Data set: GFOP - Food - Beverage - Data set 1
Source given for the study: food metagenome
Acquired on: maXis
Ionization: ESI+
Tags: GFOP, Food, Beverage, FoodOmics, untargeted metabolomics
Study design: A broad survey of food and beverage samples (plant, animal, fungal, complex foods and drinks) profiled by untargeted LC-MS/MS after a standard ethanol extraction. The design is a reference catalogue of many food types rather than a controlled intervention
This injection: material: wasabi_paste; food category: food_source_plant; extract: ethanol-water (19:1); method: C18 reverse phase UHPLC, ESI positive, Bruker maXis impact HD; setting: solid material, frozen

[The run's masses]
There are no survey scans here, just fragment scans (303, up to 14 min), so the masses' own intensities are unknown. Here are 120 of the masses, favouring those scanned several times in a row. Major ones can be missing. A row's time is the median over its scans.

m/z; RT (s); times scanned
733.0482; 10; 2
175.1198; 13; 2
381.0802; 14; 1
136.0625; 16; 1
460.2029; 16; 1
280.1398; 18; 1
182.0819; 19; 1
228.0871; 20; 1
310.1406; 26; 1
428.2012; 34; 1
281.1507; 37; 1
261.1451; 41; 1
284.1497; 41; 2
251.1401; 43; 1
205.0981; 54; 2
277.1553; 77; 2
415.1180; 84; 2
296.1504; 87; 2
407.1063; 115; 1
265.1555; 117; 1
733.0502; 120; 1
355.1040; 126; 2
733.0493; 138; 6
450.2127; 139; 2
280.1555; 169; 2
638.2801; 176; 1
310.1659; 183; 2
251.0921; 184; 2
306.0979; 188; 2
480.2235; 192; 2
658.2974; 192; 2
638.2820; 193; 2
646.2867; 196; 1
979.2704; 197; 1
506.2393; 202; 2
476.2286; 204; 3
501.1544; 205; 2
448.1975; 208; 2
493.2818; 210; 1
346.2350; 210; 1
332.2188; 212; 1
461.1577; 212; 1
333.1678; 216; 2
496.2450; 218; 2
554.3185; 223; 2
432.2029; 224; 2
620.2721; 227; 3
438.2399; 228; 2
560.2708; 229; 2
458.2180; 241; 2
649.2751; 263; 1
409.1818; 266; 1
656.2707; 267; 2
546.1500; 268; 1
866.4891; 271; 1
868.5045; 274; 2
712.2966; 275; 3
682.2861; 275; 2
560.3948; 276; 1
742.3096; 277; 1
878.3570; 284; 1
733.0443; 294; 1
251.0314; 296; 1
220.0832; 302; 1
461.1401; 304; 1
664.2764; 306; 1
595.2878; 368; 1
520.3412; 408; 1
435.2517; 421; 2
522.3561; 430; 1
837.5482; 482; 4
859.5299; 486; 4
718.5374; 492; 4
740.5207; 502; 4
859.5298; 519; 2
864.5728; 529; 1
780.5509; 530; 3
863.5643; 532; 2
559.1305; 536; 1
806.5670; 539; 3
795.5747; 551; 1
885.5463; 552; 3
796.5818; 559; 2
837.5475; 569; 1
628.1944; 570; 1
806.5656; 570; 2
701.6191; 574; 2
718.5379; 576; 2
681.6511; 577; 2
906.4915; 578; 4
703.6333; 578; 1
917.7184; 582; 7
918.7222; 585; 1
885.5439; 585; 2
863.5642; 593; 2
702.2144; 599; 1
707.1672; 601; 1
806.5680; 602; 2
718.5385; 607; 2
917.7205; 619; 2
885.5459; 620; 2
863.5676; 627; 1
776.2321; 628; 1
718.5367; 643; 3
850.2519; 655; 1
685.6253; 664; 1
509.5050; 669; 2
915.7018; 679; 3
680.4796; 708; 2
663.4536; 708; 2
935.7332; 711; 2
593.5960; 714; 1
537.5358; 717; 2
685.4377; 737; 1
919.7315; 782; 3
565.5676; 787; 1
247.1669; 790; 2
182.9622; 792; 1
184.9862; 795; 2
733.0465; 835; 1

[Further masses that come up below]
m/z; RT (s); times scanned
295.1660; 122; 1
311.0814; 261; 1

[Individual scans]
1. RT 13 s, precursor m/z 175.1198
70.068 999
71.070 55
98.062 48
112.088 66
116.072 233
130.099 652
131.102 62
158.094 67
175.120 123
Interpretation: Neutral formula C6H14N4O2 ([M+H]+); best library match Arginine, SMILES N=C(N)NCCCC(N)C(=O)O.
Peaks: 112.088 = C5H10N3+ loss of CH5NO2; 116.072 = C5H10NO2+ loss of CH5N3; 130.099 = C5H12N3O+ loss of CH3NO; 175.120 = C6H15N4O2+ precursor

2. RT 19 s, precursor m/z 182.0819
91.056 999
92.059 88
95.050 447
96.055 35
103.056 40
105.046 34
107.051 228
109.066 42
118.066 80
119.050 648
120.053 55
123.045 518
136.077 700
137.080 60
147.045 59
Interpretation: C9H11NO3, seen as [M+H]+. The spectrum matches Tyrosine, NC(Cc1ccc(O)cc1)C(=O)O (MSI level 2).
Peaks: 95.050 = C6H7O+ loss of C3H5NO2; 103.056 = C8H7+ loss of CH5NO3; 107.051 = C7H7O+ hydroxybenzyl; 118.066 = C8H8N+ loss of CH2O2 + H2O; 119.050 = C8H7O+ loss of CH5NO2; 123.045 = C7H7O2+ loss of C2H5NO; 136.077 = C8H10NO+ tyrosine immonium; 147.045 = C9H7O2+ loss of H2O + NH3

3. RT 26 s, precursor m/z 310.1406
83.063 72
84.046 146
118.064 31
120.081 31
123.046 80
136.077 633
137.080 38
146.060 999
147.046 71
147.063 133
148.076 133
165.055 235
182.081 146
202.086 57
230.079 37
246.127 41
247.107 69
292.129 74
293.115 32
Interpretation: [M+H]+ of C14H19N3O5; a weak lead is Gln-Tyr, NC(=O)CCC(N)C(=O)NC(Cc1ccc(O)cc1)C(=O)O or something close to it. (p = 0.53). Class: Carboxylic acids and derivatives.
Peaks: 136.077 = C8H10NO+; 146.060 = C9H8NO+; 148.076 = C9H10NO+; 165.055 = C9H9O3+; 182.081 = C9H12NO3+; 202.086 = C12H12NO2+; 247.107 = C13H15N2O3+ loss of CH5NO2; 292.129 = C14H18N3O4+ loss of H2O

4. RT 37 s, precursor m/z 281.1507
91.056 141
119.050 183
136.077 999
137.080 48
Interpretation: Putatively Tyrosyl-Valine (C14H20N2O4, [M+H]+): CC(C)C(NC(=O)C(N)Cc1ccc(O)cc1)C(=O)O A positional isomer or stereoisomer could give the same spectrum.
Peaks: 119.050 = C8H7O+; 136.077 = C8H10NO+ tyrosine immonium

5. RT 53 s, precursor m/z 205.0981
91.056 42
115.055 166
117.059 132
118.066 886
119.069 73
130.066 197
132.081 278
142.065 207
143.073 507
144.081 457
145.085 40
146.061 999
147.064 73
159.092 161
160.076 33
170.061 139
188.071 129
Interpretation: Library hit: Tryptophan; C11H12N2O2; [M+H]+; NC(Cc1c[nH]c2ccccc12)C(=O)O.
Peaks: 115.055 = C9H7+ loss of C2H6N2O2; 118.066 = C8H8N+ loss of C3H5NO2; 130.066 = C9H8N+ indolylmethyl (quinolinium); 132.081 = C9H10N+ loss of C2H3NO2; 142.065 = C10H8N+ loss of CH5NO2; 143.073 = C10H9N+•; 144.081 = C10H10N+ loss of CH3NO2; 146.061 = C9H8NO+ loss of C2H5NO; 159.092 = C10H11N2+ tryptophan immonium; 170.061 = C11H8NO+ loss of H2O + NH3; 188.071 = C11H10NO2+ loss of NH3

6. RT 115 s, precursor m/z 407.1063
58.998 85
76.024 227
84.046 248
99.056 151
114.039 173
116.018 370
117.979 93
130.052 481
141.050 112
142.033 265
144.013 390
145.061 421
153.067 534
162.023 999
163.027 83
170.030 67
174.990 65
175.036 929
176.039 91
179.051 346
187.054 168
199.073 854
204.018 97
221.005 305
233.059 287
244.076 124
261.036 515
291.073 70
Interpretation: [M+H]+ of C14H22N4O6S2; a weak lead is C=CCNC(=S)SCC(NC(=O)CCC(N)C(=O)O)C(=O)NCC(=O)O or something close to it. (p = 0.50).
Peaks: 99.056 = C4H7N2O+; 117.979 = C3H4NS2+; 141.050 = C2H9N2O5+; 142.033 = C6H8NOS+; 145.061 = C5H9N2O3+; 153.067 = C7H9N2O2+; 162.023 = C5H8NO3S+; 187.054 = C7H11N2O2S+; 199.073 = C8H11N2O4+; 233.059 = C8H13N2O4S+; 244.076 = C9H14N3O3S+; 261.036 = C9H13N2O3S2+
Possible structures for C14H22N4O6S2 [M+H]+ (probability): 0.40 C=CCNC(=S)SCC(NC(=O)CCC(N)C(=O)O)C(=O)NCC(=O)O; 0.08 CNC(=O)CC(=S)C(=O)CNC(=O)C(CS)NC(=O)CCC(N)C(=O)O; 0.03 CNC(=O)C=CSC(=O)CNC(=O)C(CS)NC(=O)CCC(N)C(=O)O; 0.49 not listed

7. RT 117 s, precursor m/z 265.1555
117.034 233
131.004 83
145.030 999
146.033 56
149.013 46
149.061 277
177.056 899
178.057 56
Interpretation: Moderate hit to Feruloylputrescine, COc1cc(C=CC(=O)NCCCCN)ccc1O; C14H20N2O3 as [M+H]+. The formula is firmer than the structure.
Peaks: 117.034 = C8H5O+; 145.030 = C9H5O2+; 149.061 = C9H9O2+; 177.056 = C10H9O3+ loss of C4H12N2

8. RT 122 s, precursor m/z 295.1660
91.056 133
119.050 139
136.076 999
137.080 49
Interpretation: [M+H]+ of C15H22N2O4: H-Tyr-Leu-OH, CC(C)CC(NC(=O)C(N)Cc1ccc(O)cc1)C(=O)O, or an isomer much like it. (p = 0.95). Class: Carboxylic acids and derivatives.
Peaks: 119.050 = C8H7O+; 136.076 = C8H10NO+
Possible structures for C15H22N2O4 [M+H]+ (probability): 0.41 H-Tyr-Leu-OH, CC(C)CC(NC(=O)C(N)Cc1ccc(O)cc1)C(=O)O; 0.09 H-Tyr-Ile-OH, CCC(C)C(NC(=O)C(N)Cc1ccc(O)cc1)C(=O)O; 0.50 not listed

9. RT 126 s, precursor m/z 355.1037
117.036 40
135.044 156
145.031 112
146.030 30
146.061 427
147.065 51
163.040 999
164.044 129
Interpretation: [M+H]+ of C16H18O9; best candidate, uncertain: Chlorogenic Acid, O=C(C=Cc1ccc(O)c(O)c1)OC1CC(O)(C(=O)O)CC(O)C1O. (p = 0.68). Class: Organooxygen compounds. This ion alone may not settle the call.
Peaks: 135.044 = C8H7O2+; 163.040 = C9H7O3+

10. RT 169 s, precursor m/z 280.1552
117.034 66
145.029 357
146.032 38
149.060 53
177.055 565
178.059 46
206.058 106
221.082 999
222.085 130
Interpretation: Likely Feruloylcholine, COc1cc(C=CC(=O)OCC[N+](C)(C)C)ccc1O (C15H22NO4, [M]+). (p = 0.77). Class: Cinnamic acids and derivatives.
Peaks: 117.034 = C8H5O+; 145.029 = C9H5O2+; 149.060 = C9H9O2+; 177.055 = C10H9O3+ feruloyl acylium; 206.058 = C11H10O4+•; 221.082 = C12H13O4+ loss of C3H9N
Possible structures for C15H22NO4 [M]+ (probability): 0.77 Feruloylcholine, COc1cc(C=CC(=O)OCC[N+](C)(C)C)ccc1O; 0.05 COc1ccc(C=CC(=O)OCC[N+](C)(C)C)cc1O; 0.18 not listed

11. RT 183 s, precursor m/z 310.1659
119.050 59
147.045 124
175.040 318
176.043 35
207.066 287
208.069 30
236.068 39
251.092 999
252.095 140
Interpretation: Putatively Sinapine (C16H24NO5, [M]+): COc1cc(C=CC(=O)OCC[N+](C)(C)C)cc(OC)c1O.
Peaks: 119.050 = C8H7O+; 147.045 = C9H7O2+ coumaroyl acylium; 207.066 = C11H11O4+; 251.092 = C13H15O5+ loss of C3H9N

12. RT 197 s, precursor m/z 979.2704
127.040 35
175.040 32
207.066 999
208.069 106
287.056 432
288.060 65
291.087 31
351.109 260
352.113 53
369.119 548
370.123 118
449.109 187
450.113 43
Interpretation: [M+H]+ of C44H50O25; a weak lead is COc1cc(C=CC(=O)OC2C(OC3C(Oc4c(-c5ccc(O)cc5)oc5cc(OC6OC(CO)C(O)C(O)C6O)cc(O)c5c4=O)OC(CO)C(O)C3O)OC(CO)C(O)C2O)cc(OC)c1O or something close to it. (p = 0.53).
Peaks: 207.066 = C11H11O4+; 287.056 = C15H11O6+; 351.109 = C17H19O8+; 369.119 = C17H21O9+; 449.109 = C21H21O11+
Possible structures for C44H50O25 [M+H]+ (probability): 0.11 COc1cc(C=CC(=O)OC2C(OC3C(Oc4c(-c5ccc(O)cc5)oc5cc(OC6OC(CO)C(O)C(O)C6O)cc(O)c5c4=O)OC(CO)C(O)C3O)OC(CO)C(O)C2O)cc(OC)c1O; 0.10 COc1cc(C=CC(=O)OC2C(Oc3c(-c4ccc(O)cc4)oc4cc(OC5OC(CO)C(O)C(O)C5OC5OC(CO)C(O)C(O)C5O)cc(O)c4c3=O)OC(CO)C(O)C2O)cc(OC)c1O; 0.04 COc1cc(C=CC(=O)OCC2OC(OC3C(Oc4c(-c5ccc(O)cc5)oc5cc(OC6OC(CO)C(O)C(O)C6O)cc(O)c5c4=O)OC(CO)C(O)C3O)C(O)C(O)C2O)cc(OC)c1O; 0.75 not listed

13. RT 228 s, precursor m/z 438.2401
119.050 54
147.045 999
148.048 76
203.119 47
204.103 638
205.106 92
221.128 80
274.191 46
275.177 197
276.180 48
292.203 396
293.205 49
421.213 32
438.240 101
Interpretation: Level 2: Dicoumaroyl Spermidine | C25H31N3O4 | [M+H]+ | O=C(C=Cc1ccc(O)cc1)NCCCCNCCCNC(=O)C=Cc1ccc(O)cc1.
Peaks: 119.050 = C8H7O+; 147.045 = C9H7O2+ coumaroyl acylium; 203.119 = C12H15N2O+; 204.103 = C12H14NO2+; 221.128 = C12H17N2O2+; 274.191 = C16H24N3O+; 275.177 = C16H23N2O2+; 292.203 = C16H26N3O2+; 421.213 = C25H29N2O4+ loss of NH3; 438.240 = C25H32N3O4+ precursor

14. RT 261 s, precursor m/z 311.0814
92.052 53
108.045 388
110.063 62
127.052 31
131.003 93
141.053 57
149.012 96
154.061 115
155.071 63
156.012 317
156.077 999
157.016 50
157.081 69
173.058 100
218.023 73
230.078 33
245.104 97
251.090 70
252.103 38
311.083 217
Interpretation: Likely Sulfadimethoxine, COc1cc(NS(=O)(=O)c2ccc(N)cc2)nc(OC)n1 (C12H14N4O4S, [M+H]+). (p = 0.78).
Peaks: 108.045 = C6H6NO+; 154.061 = C6H8N3O2+; 155.071 = C8H11O3+; 156.012 = C6H6NO2S+; 156.077 = C6H10N3O2+; 218.023 = C6H8N3O4S+ loss of C6H7N; 245.104 = C12H13N4O2+ loss of H2O2S; 311.083 = C12H15N4O4S+ precursor
Possible structures for C12H14N4O4S [M+H]+ (probability): 0.78 Sulfadimethoxine, COc1cc(NS(=O)(=O)c2ccc(N)cc2)nc(OC)n1; 0.09 sulphamoprine, COc1cc(OC)nc(NS(=O)(=O)c2ccc(N)cc2)n1; 0.05 Sulfadoxine, COc1ncnc(NS(=O)(=O)c2ccc(N)cc2)c1OC; 0.08 not listed

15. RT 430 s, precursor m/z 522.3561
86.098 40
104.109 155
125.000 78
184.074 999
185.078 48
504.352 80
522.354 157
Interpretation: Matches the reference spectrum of LPC 18:1: C26H52NO7P, ion [M+H]+.
Peaks: 125.000 = C2H6O4P+; 184.074 = C5H15NO4P+; 522.354 = C26H53NO7P+ precursor

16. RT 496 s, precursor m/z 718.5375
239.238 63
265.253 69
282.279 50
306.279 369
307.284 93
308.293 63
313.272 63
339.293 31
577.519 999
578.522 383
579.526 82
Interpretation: Level 3: PE 34:1 | C39H76NO8P | [M+H]+.
Peaks: 239.238 = C16H31O+; 265.253 = C18H33O+; 282.279 = C18H36NO+; 306.279 = C20H36NO+; 577.519 = C37H69O4+

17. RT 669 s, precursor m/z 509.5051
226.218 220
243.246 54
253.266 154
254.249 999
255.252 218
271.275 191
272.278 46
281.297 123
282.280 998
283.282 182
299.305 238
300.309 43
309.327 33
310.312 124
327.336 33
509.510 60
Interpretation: [M+H]+ of C32H64N2O2; a weak lead is N-[2-(tetradecanoylamino)ethyl]hexadecanamide, CCCCCCCCCCCCCCCC(=O)NCCNC(=O)CCCCCCCCCCCCC or something close to it. (p = 0.50).
Peaks: 226.218 = C14H28NO+; 253.266 = C16H33N2+; 254.249 = C16H32NO+; 271.275 = C16H35N2O+; 281.297 = C18H37N2+; 282.280 = C18H36NO+; 299.305 = C18H39N2O+; 310.312 = C20H40NO+; 509.510 = C32H65N2O2+ precursor

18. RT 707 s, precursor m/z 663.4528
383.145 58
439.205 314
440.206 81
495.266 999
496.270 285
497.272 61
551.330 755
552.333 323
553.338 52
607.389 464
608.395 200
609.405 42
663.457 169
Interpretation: [M+H]+, C42H63O4P, CC(C)(C)c1ccc(OP(=O)(Oc2ccc(C(C)(C)C)cc2C(C)(C)C)Oc2ccc(C(C)(C)C)cc2C(C)(C)C)c(C(C)(C)C)c1, Tris(2,4-di-tert-butylphenyl)phosphate [level 2].
Peaks: 439.205 = C26H32O4P+; 495.266 = C30H40O4P+; 551.330 = C34H48O4P+; 607.389 = C38H56O4P+ loss of C4H8; 663.457 = C42H64O4P+ precursor

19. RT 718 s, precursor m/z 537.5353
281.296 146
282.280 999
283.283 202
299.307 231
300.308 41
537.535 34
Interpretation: [M+H]+ of C34H68N2O2; a weak lead is N-[2-(hexadecanoylamino)ethyl]hexadecanamide, CCCCCCCCCCCCCCCC(=O)NCCNC(=O)CCCCCCCCCCCCCCC or something close to it. (p = 0.68).
Peaks: 281.296 = C18H37N2+; 282.280 = C18H36NO+; 299.307 = C18H39N2O+; 537.535 = C34H69N2O2+ precursor

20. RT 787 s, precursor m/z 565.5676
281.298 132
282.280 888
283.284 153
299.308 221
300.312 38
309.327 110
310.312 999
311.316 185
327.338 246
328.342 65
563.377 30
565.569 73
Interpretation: [M+H]+ of C36H72N2O2; probably N-[2-(hexadecanoylamino)ethyl]octadecanamide, CCCCCCCCCCCCCCCCCC(=O)NCCNC(=O)CCCCCCCCCCCCCCC or a near isomer. (p = 0.73).
Peaks: 281.298 = C18H37N2+; 282.280 = C18H36NO+; 299.308 = C18H39N2O+; 309.327 = C20H41N2+; 310.312 = C20H40NO+; 327.338 = C20H43N2O+; 565.569 = C36H73N2O2+ precursor

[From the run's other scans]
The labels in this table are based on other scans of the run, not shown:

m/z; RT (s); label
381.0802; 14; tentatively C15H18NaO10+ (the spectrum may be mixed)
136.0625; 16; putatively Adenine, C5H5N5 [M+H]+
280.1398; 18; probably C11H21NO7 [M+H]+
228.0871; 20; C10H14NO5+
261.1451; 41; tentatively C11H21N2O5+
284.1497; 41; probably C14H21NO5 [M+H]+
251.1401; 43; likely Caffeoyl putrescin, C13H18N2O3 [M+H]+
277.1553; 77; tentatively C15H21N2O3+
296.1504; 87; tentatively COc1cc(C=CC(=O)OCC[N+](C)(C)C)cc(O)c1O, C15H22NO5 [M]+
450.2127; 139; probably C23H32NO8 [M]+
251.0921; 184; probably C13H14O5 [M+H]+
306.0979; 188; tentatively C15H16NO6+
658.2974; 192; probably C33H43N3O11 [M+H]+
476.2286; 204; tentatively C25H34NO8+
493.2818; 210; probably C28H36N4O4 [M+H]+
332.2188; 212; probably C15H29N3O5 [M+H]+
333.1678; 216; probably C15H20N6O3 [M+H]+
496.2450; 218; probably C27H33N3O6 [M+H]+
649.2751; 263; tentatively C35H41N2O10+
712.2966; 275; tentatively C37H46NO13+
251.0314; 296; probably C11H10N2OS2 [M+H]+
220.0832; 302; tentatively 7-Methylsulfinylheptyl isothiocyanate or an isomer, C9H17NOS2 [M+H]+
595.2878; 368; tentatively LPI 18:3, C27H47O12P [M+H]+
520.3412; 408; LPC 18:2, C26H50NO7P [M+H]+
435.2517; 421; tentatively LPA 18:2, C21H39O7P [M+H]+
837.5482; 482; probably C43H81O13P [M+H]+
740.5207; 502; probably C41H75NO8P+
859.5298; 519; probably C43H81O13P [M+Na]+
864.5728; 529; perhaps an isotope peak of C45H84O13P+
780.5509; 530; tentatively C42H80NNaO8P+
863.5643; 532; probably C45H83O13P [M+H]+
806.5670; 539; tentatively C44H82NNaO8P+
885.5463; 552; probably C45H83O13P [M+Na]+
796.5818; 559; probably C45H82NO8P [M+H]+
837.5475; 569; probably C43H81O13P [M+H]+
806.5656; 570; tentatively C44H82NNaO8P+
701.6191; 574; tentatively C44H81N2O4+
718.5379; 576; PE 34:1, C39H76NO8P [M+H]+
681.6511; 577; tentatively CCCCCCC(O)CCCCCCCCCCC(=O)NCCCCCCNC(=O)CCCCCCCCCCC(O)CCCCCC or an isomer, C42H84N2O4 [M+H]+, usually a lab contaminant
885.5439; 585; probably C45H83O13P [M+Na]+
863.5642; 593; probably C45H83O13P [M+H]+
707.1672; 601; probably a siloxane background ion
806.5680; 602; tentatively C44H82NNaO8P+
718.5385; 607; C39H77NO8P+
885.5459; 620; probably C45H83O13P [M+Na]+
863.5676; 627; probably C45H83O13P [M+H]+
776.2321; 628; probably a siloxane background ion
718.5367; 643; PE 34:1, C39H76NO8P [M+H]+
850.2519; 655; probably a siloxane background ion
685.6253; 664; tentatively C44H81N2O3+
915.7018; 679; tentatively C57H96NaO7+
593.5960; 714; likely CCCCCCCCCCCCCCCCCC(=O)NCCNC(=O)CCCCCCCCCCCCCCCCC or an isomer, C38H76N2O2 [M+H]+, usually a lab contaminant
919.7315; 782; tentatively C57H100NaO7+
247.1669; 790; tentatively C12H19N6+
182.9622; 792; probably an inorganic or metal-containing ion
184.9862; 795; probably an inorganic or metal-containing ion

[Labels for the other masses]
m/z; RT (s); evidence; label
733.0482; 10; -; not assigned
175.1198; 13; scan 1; putatively Arginine, C6H14N4O2 [M+H]+
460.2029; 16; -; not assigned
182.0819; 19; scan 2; putatively Tyrosine, C9H11NO3 [M+H]+
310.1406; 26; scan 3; tentatively Gln-Tyr or an isomer, C14H19N3O5 [M+H]+
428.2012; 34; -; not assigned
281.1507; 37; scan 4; putatively Tyrosyl-Valine, C14H20N2O4 [M+H]+
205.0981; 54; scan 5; putatively Tryptophan, C11H12N2O2 [M+H]+
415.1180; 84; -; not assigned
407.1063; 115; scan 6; tentatively C=CCNC(=S)SCC(NC(=O)CCC(N)C(=O)O)C(=O)NCC(=O)O or an isomer, C14H22N4O6S2 [M+H]+
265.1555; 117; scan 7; tentatively Feruloylputrescine or an isomer, C14H20N2O3 [M+H]+
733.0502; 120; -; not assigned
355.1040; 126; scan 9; tentatively Chlorogenic Acid, C16H18O9 [M+H]+
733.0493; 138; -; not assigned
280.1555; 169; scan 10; likely Feruloylcholine, C15H22NO4 [M]+
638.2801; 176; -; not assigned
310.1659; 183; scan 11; putatively Sinapine, C16H24NO5 [M]+
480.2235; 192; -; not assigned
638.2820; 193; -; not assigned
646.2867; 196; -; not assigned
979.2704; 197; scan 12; tentatively COc1cc(C=CC(=O)OC2C(OC3C(Oc4c(-c5ccc(O)cc5)oc5cc(OC6OC(CO)C(O)C(O)C6O)cc(O)c5c4=O)OC(CO)C(O)C3O)OC(CO)C(O)C2O)cc(OC)c1O or an isomer, C44H50O25 [M+H]+
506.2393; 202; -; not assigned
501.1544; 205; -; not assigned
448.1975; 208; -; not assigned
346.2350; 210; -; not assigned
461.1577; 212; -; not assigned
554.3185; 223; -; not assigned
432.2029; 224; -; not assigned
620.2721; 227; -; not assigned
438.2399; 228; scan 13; putatively Dicoumaroyl Spermidine, C25H31N3O4 [M+H]+
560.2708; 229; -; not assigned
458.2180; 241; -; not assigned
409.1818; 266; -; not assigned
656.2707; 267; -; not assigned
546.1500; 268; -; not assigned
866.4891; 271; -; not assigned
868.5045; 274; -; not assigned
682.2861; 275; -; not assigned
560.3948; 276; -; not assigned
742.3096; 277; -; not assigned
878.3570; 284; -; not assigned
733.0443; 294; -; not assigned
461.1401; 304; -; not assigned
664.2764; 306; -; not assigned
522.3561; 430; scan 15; putatively LPC 18:1, C26H52NO7P [M+H]+
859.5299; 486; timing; probably [M+Na]+ of the molecule that gives 837.5482 (C43H81O13P)
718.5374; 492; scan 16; PE 34:1, C39H76NO8P [M+H]+
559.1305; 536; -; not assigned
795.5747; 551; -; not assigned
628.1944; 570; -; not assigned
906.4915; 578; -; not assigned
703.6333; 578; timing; probably [M+Na]+ of the molecule that gives 681.6511 (C42H84N2O4), usually a lab contaminant
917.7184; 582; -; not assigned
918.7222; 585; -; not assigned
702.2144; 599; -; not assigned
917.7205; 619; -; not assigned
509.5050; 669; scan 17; tentatively N-[2-(tetradecanoylamino)ethyl]hexadecanamide or an isomer, C32H64N2O2 [M+H]+, usually a lab contaminant
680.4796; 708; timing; probably [M+NH4]+ of the molecule that gives 663.4536 (putatively Tris(2,4-di-tert-butylphenyl)phosphate), usually a lab contaminant
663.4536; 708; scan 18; putatively Tris(2,4-di-tert-butylphenyl)phosphate, C42H63O4P [M+H]+, usually a lab contaminant
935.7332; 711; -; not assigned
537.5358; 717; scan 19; tentatively N-[2-(hexadecanoylamino)ethyl]hexadecanamide or an isomer, C34H68N2O2 [M+H]+, usually a lab contaminant
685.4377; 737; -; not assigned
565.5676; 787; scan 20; likely N-[2-(hexadecanoylamino)ethyl]octadecanamide or an isomer, C36H72N2O2 [M+H]+, usually a lab contaminant
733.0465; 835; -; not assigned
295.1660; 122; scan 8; H-Tyr-Leu-OH or an isomer, C15H22N2O4 [M+H]+
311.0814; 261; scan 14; likely Sulfadimethoxine, C12H14N4O4S [M+H]+, often an added standard

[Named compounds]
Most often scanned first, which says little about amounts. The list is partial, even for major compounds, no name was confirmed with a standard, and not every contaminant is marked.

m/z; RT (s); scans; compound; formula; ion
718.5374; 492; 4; PE 34:1; C39H76NO8P; [M+H]+
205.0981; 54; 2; putatively Tryptophan; C11H12N2O2; [M+H]+
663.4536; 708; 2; putatively Tris(2,4-di-tert-butylphenyl)phosphate, usually a lab contaminant; C42H63O4P; [M+H]+
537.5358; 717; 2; tentatively N-[2-(hexadecanoylamino)ethyl]hexadecanamide or an isomer, usually a lab contaminant; C34H68N2O2; [M+H]+
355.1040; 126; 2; tentatively Chlorogenic Acid; C16H18O9; [M+H]+
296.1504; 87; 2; tentatively COc1cc(C=CC(=O)OCC[N+](C)(C)C)cc(O)c1O; C15H22NO5; [M]+
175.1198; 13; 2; putatively Arginine; C6H14N4O2; [M+H]+
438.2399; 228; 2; putatively Dicoumaroyl Spermidine; C25H31N3O4; [M+H]+
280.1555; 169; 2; likely Feruloylcholine; C15H22NO4; [M]+
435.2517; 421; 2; tentatively LPA 18:2; C21H39O7P; [M+H]+
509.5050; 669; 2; tentatively N-[2-(tetradecanoylamino)ethyl]hexadecanamide or an isomer, usually a lab contaminant; C32H64N2O2; [M+H]+
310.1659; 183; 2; putatively Sinapine; C16H24NO5; [M]+
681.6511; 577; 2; tentatively CCCCCCC(O)CCCCCCCCCCC(=O)NCCCCCCNC(=O)CCCCCCCCCCC(O)CCCCCC or an isomer, usually a lab contaminant; C42H84N2O4; [M+H]+
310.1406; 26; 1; tentatively Gln-Tyr or an isomer; C14H19N3O5; [M+H]+
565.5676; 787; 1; likely N-[2-(hexadecanoylamino)ethyl]octadecanamide or an isomer, usually a lab contaminant; C36H72N2O2; [M+H]+
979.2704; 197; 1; tentatively COc1cc(C=CC(=O)OC2C(OC3C(Oc4c(-c5ccc(O)cc5)oc5cc(OC6OC(CO)C(O)C(O)C6O)cc(O)c5c4=O)OC(CO)C(O)C3O)OC(CO)C(O)C2O)cc(OC)c1O or an isomer; C44H50O25; [M+H]+
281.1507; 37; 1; putatively Tyrosyl-Valine; C14H20N2O4; [M+H]+
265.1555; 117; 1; tentatively Feruloylputrescine or an isomer; C14H20N2O3; [M+H]+
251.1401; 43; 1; likely Caffeoyl putrescin; C13H18N2O3; [M+H]+
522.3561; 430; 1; putatively LPC 18:1; C26H52NO7P; [M+H]+
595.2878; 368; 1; tentatively LPI 18:3; C27H47O12P; [M+H]+
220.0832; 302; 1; tentatively 7-Methylsulfinylheptyl isothiocyanate or an isomer; C9H17NOS2; [M+H]+
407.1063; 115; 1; tentatively C=CCNC(=S)SCC(NC(=O)CCC(N)C(=O)O)C(=O)NCC(=O)O or an isomer; C14H22N4O6S2; [M+H]+
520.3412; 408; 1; LPC 18:2; C26H50NO7P; [M+H]+
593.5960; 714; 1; likely CCCCCCCCCCCCCCCCCC(=O)NCCNC(=O)CCCCCCCCCCCCCCCCC or an isomer, usually a lab contaminant; C38H76N2O2; [M+H]+
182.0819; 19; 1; putatively Tyrosine; C9H11NO3; [M+H]+
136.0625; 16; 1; putatively Adenine; C5H5N5; [M+H]+
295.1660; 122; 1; H-Tyr-Leu-OH or an isomer; C15H22N2O4; [M+H]+
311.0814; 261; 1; likely Sulfadimethoxine, often an added standard; C12H14N4O4S; [M+H]+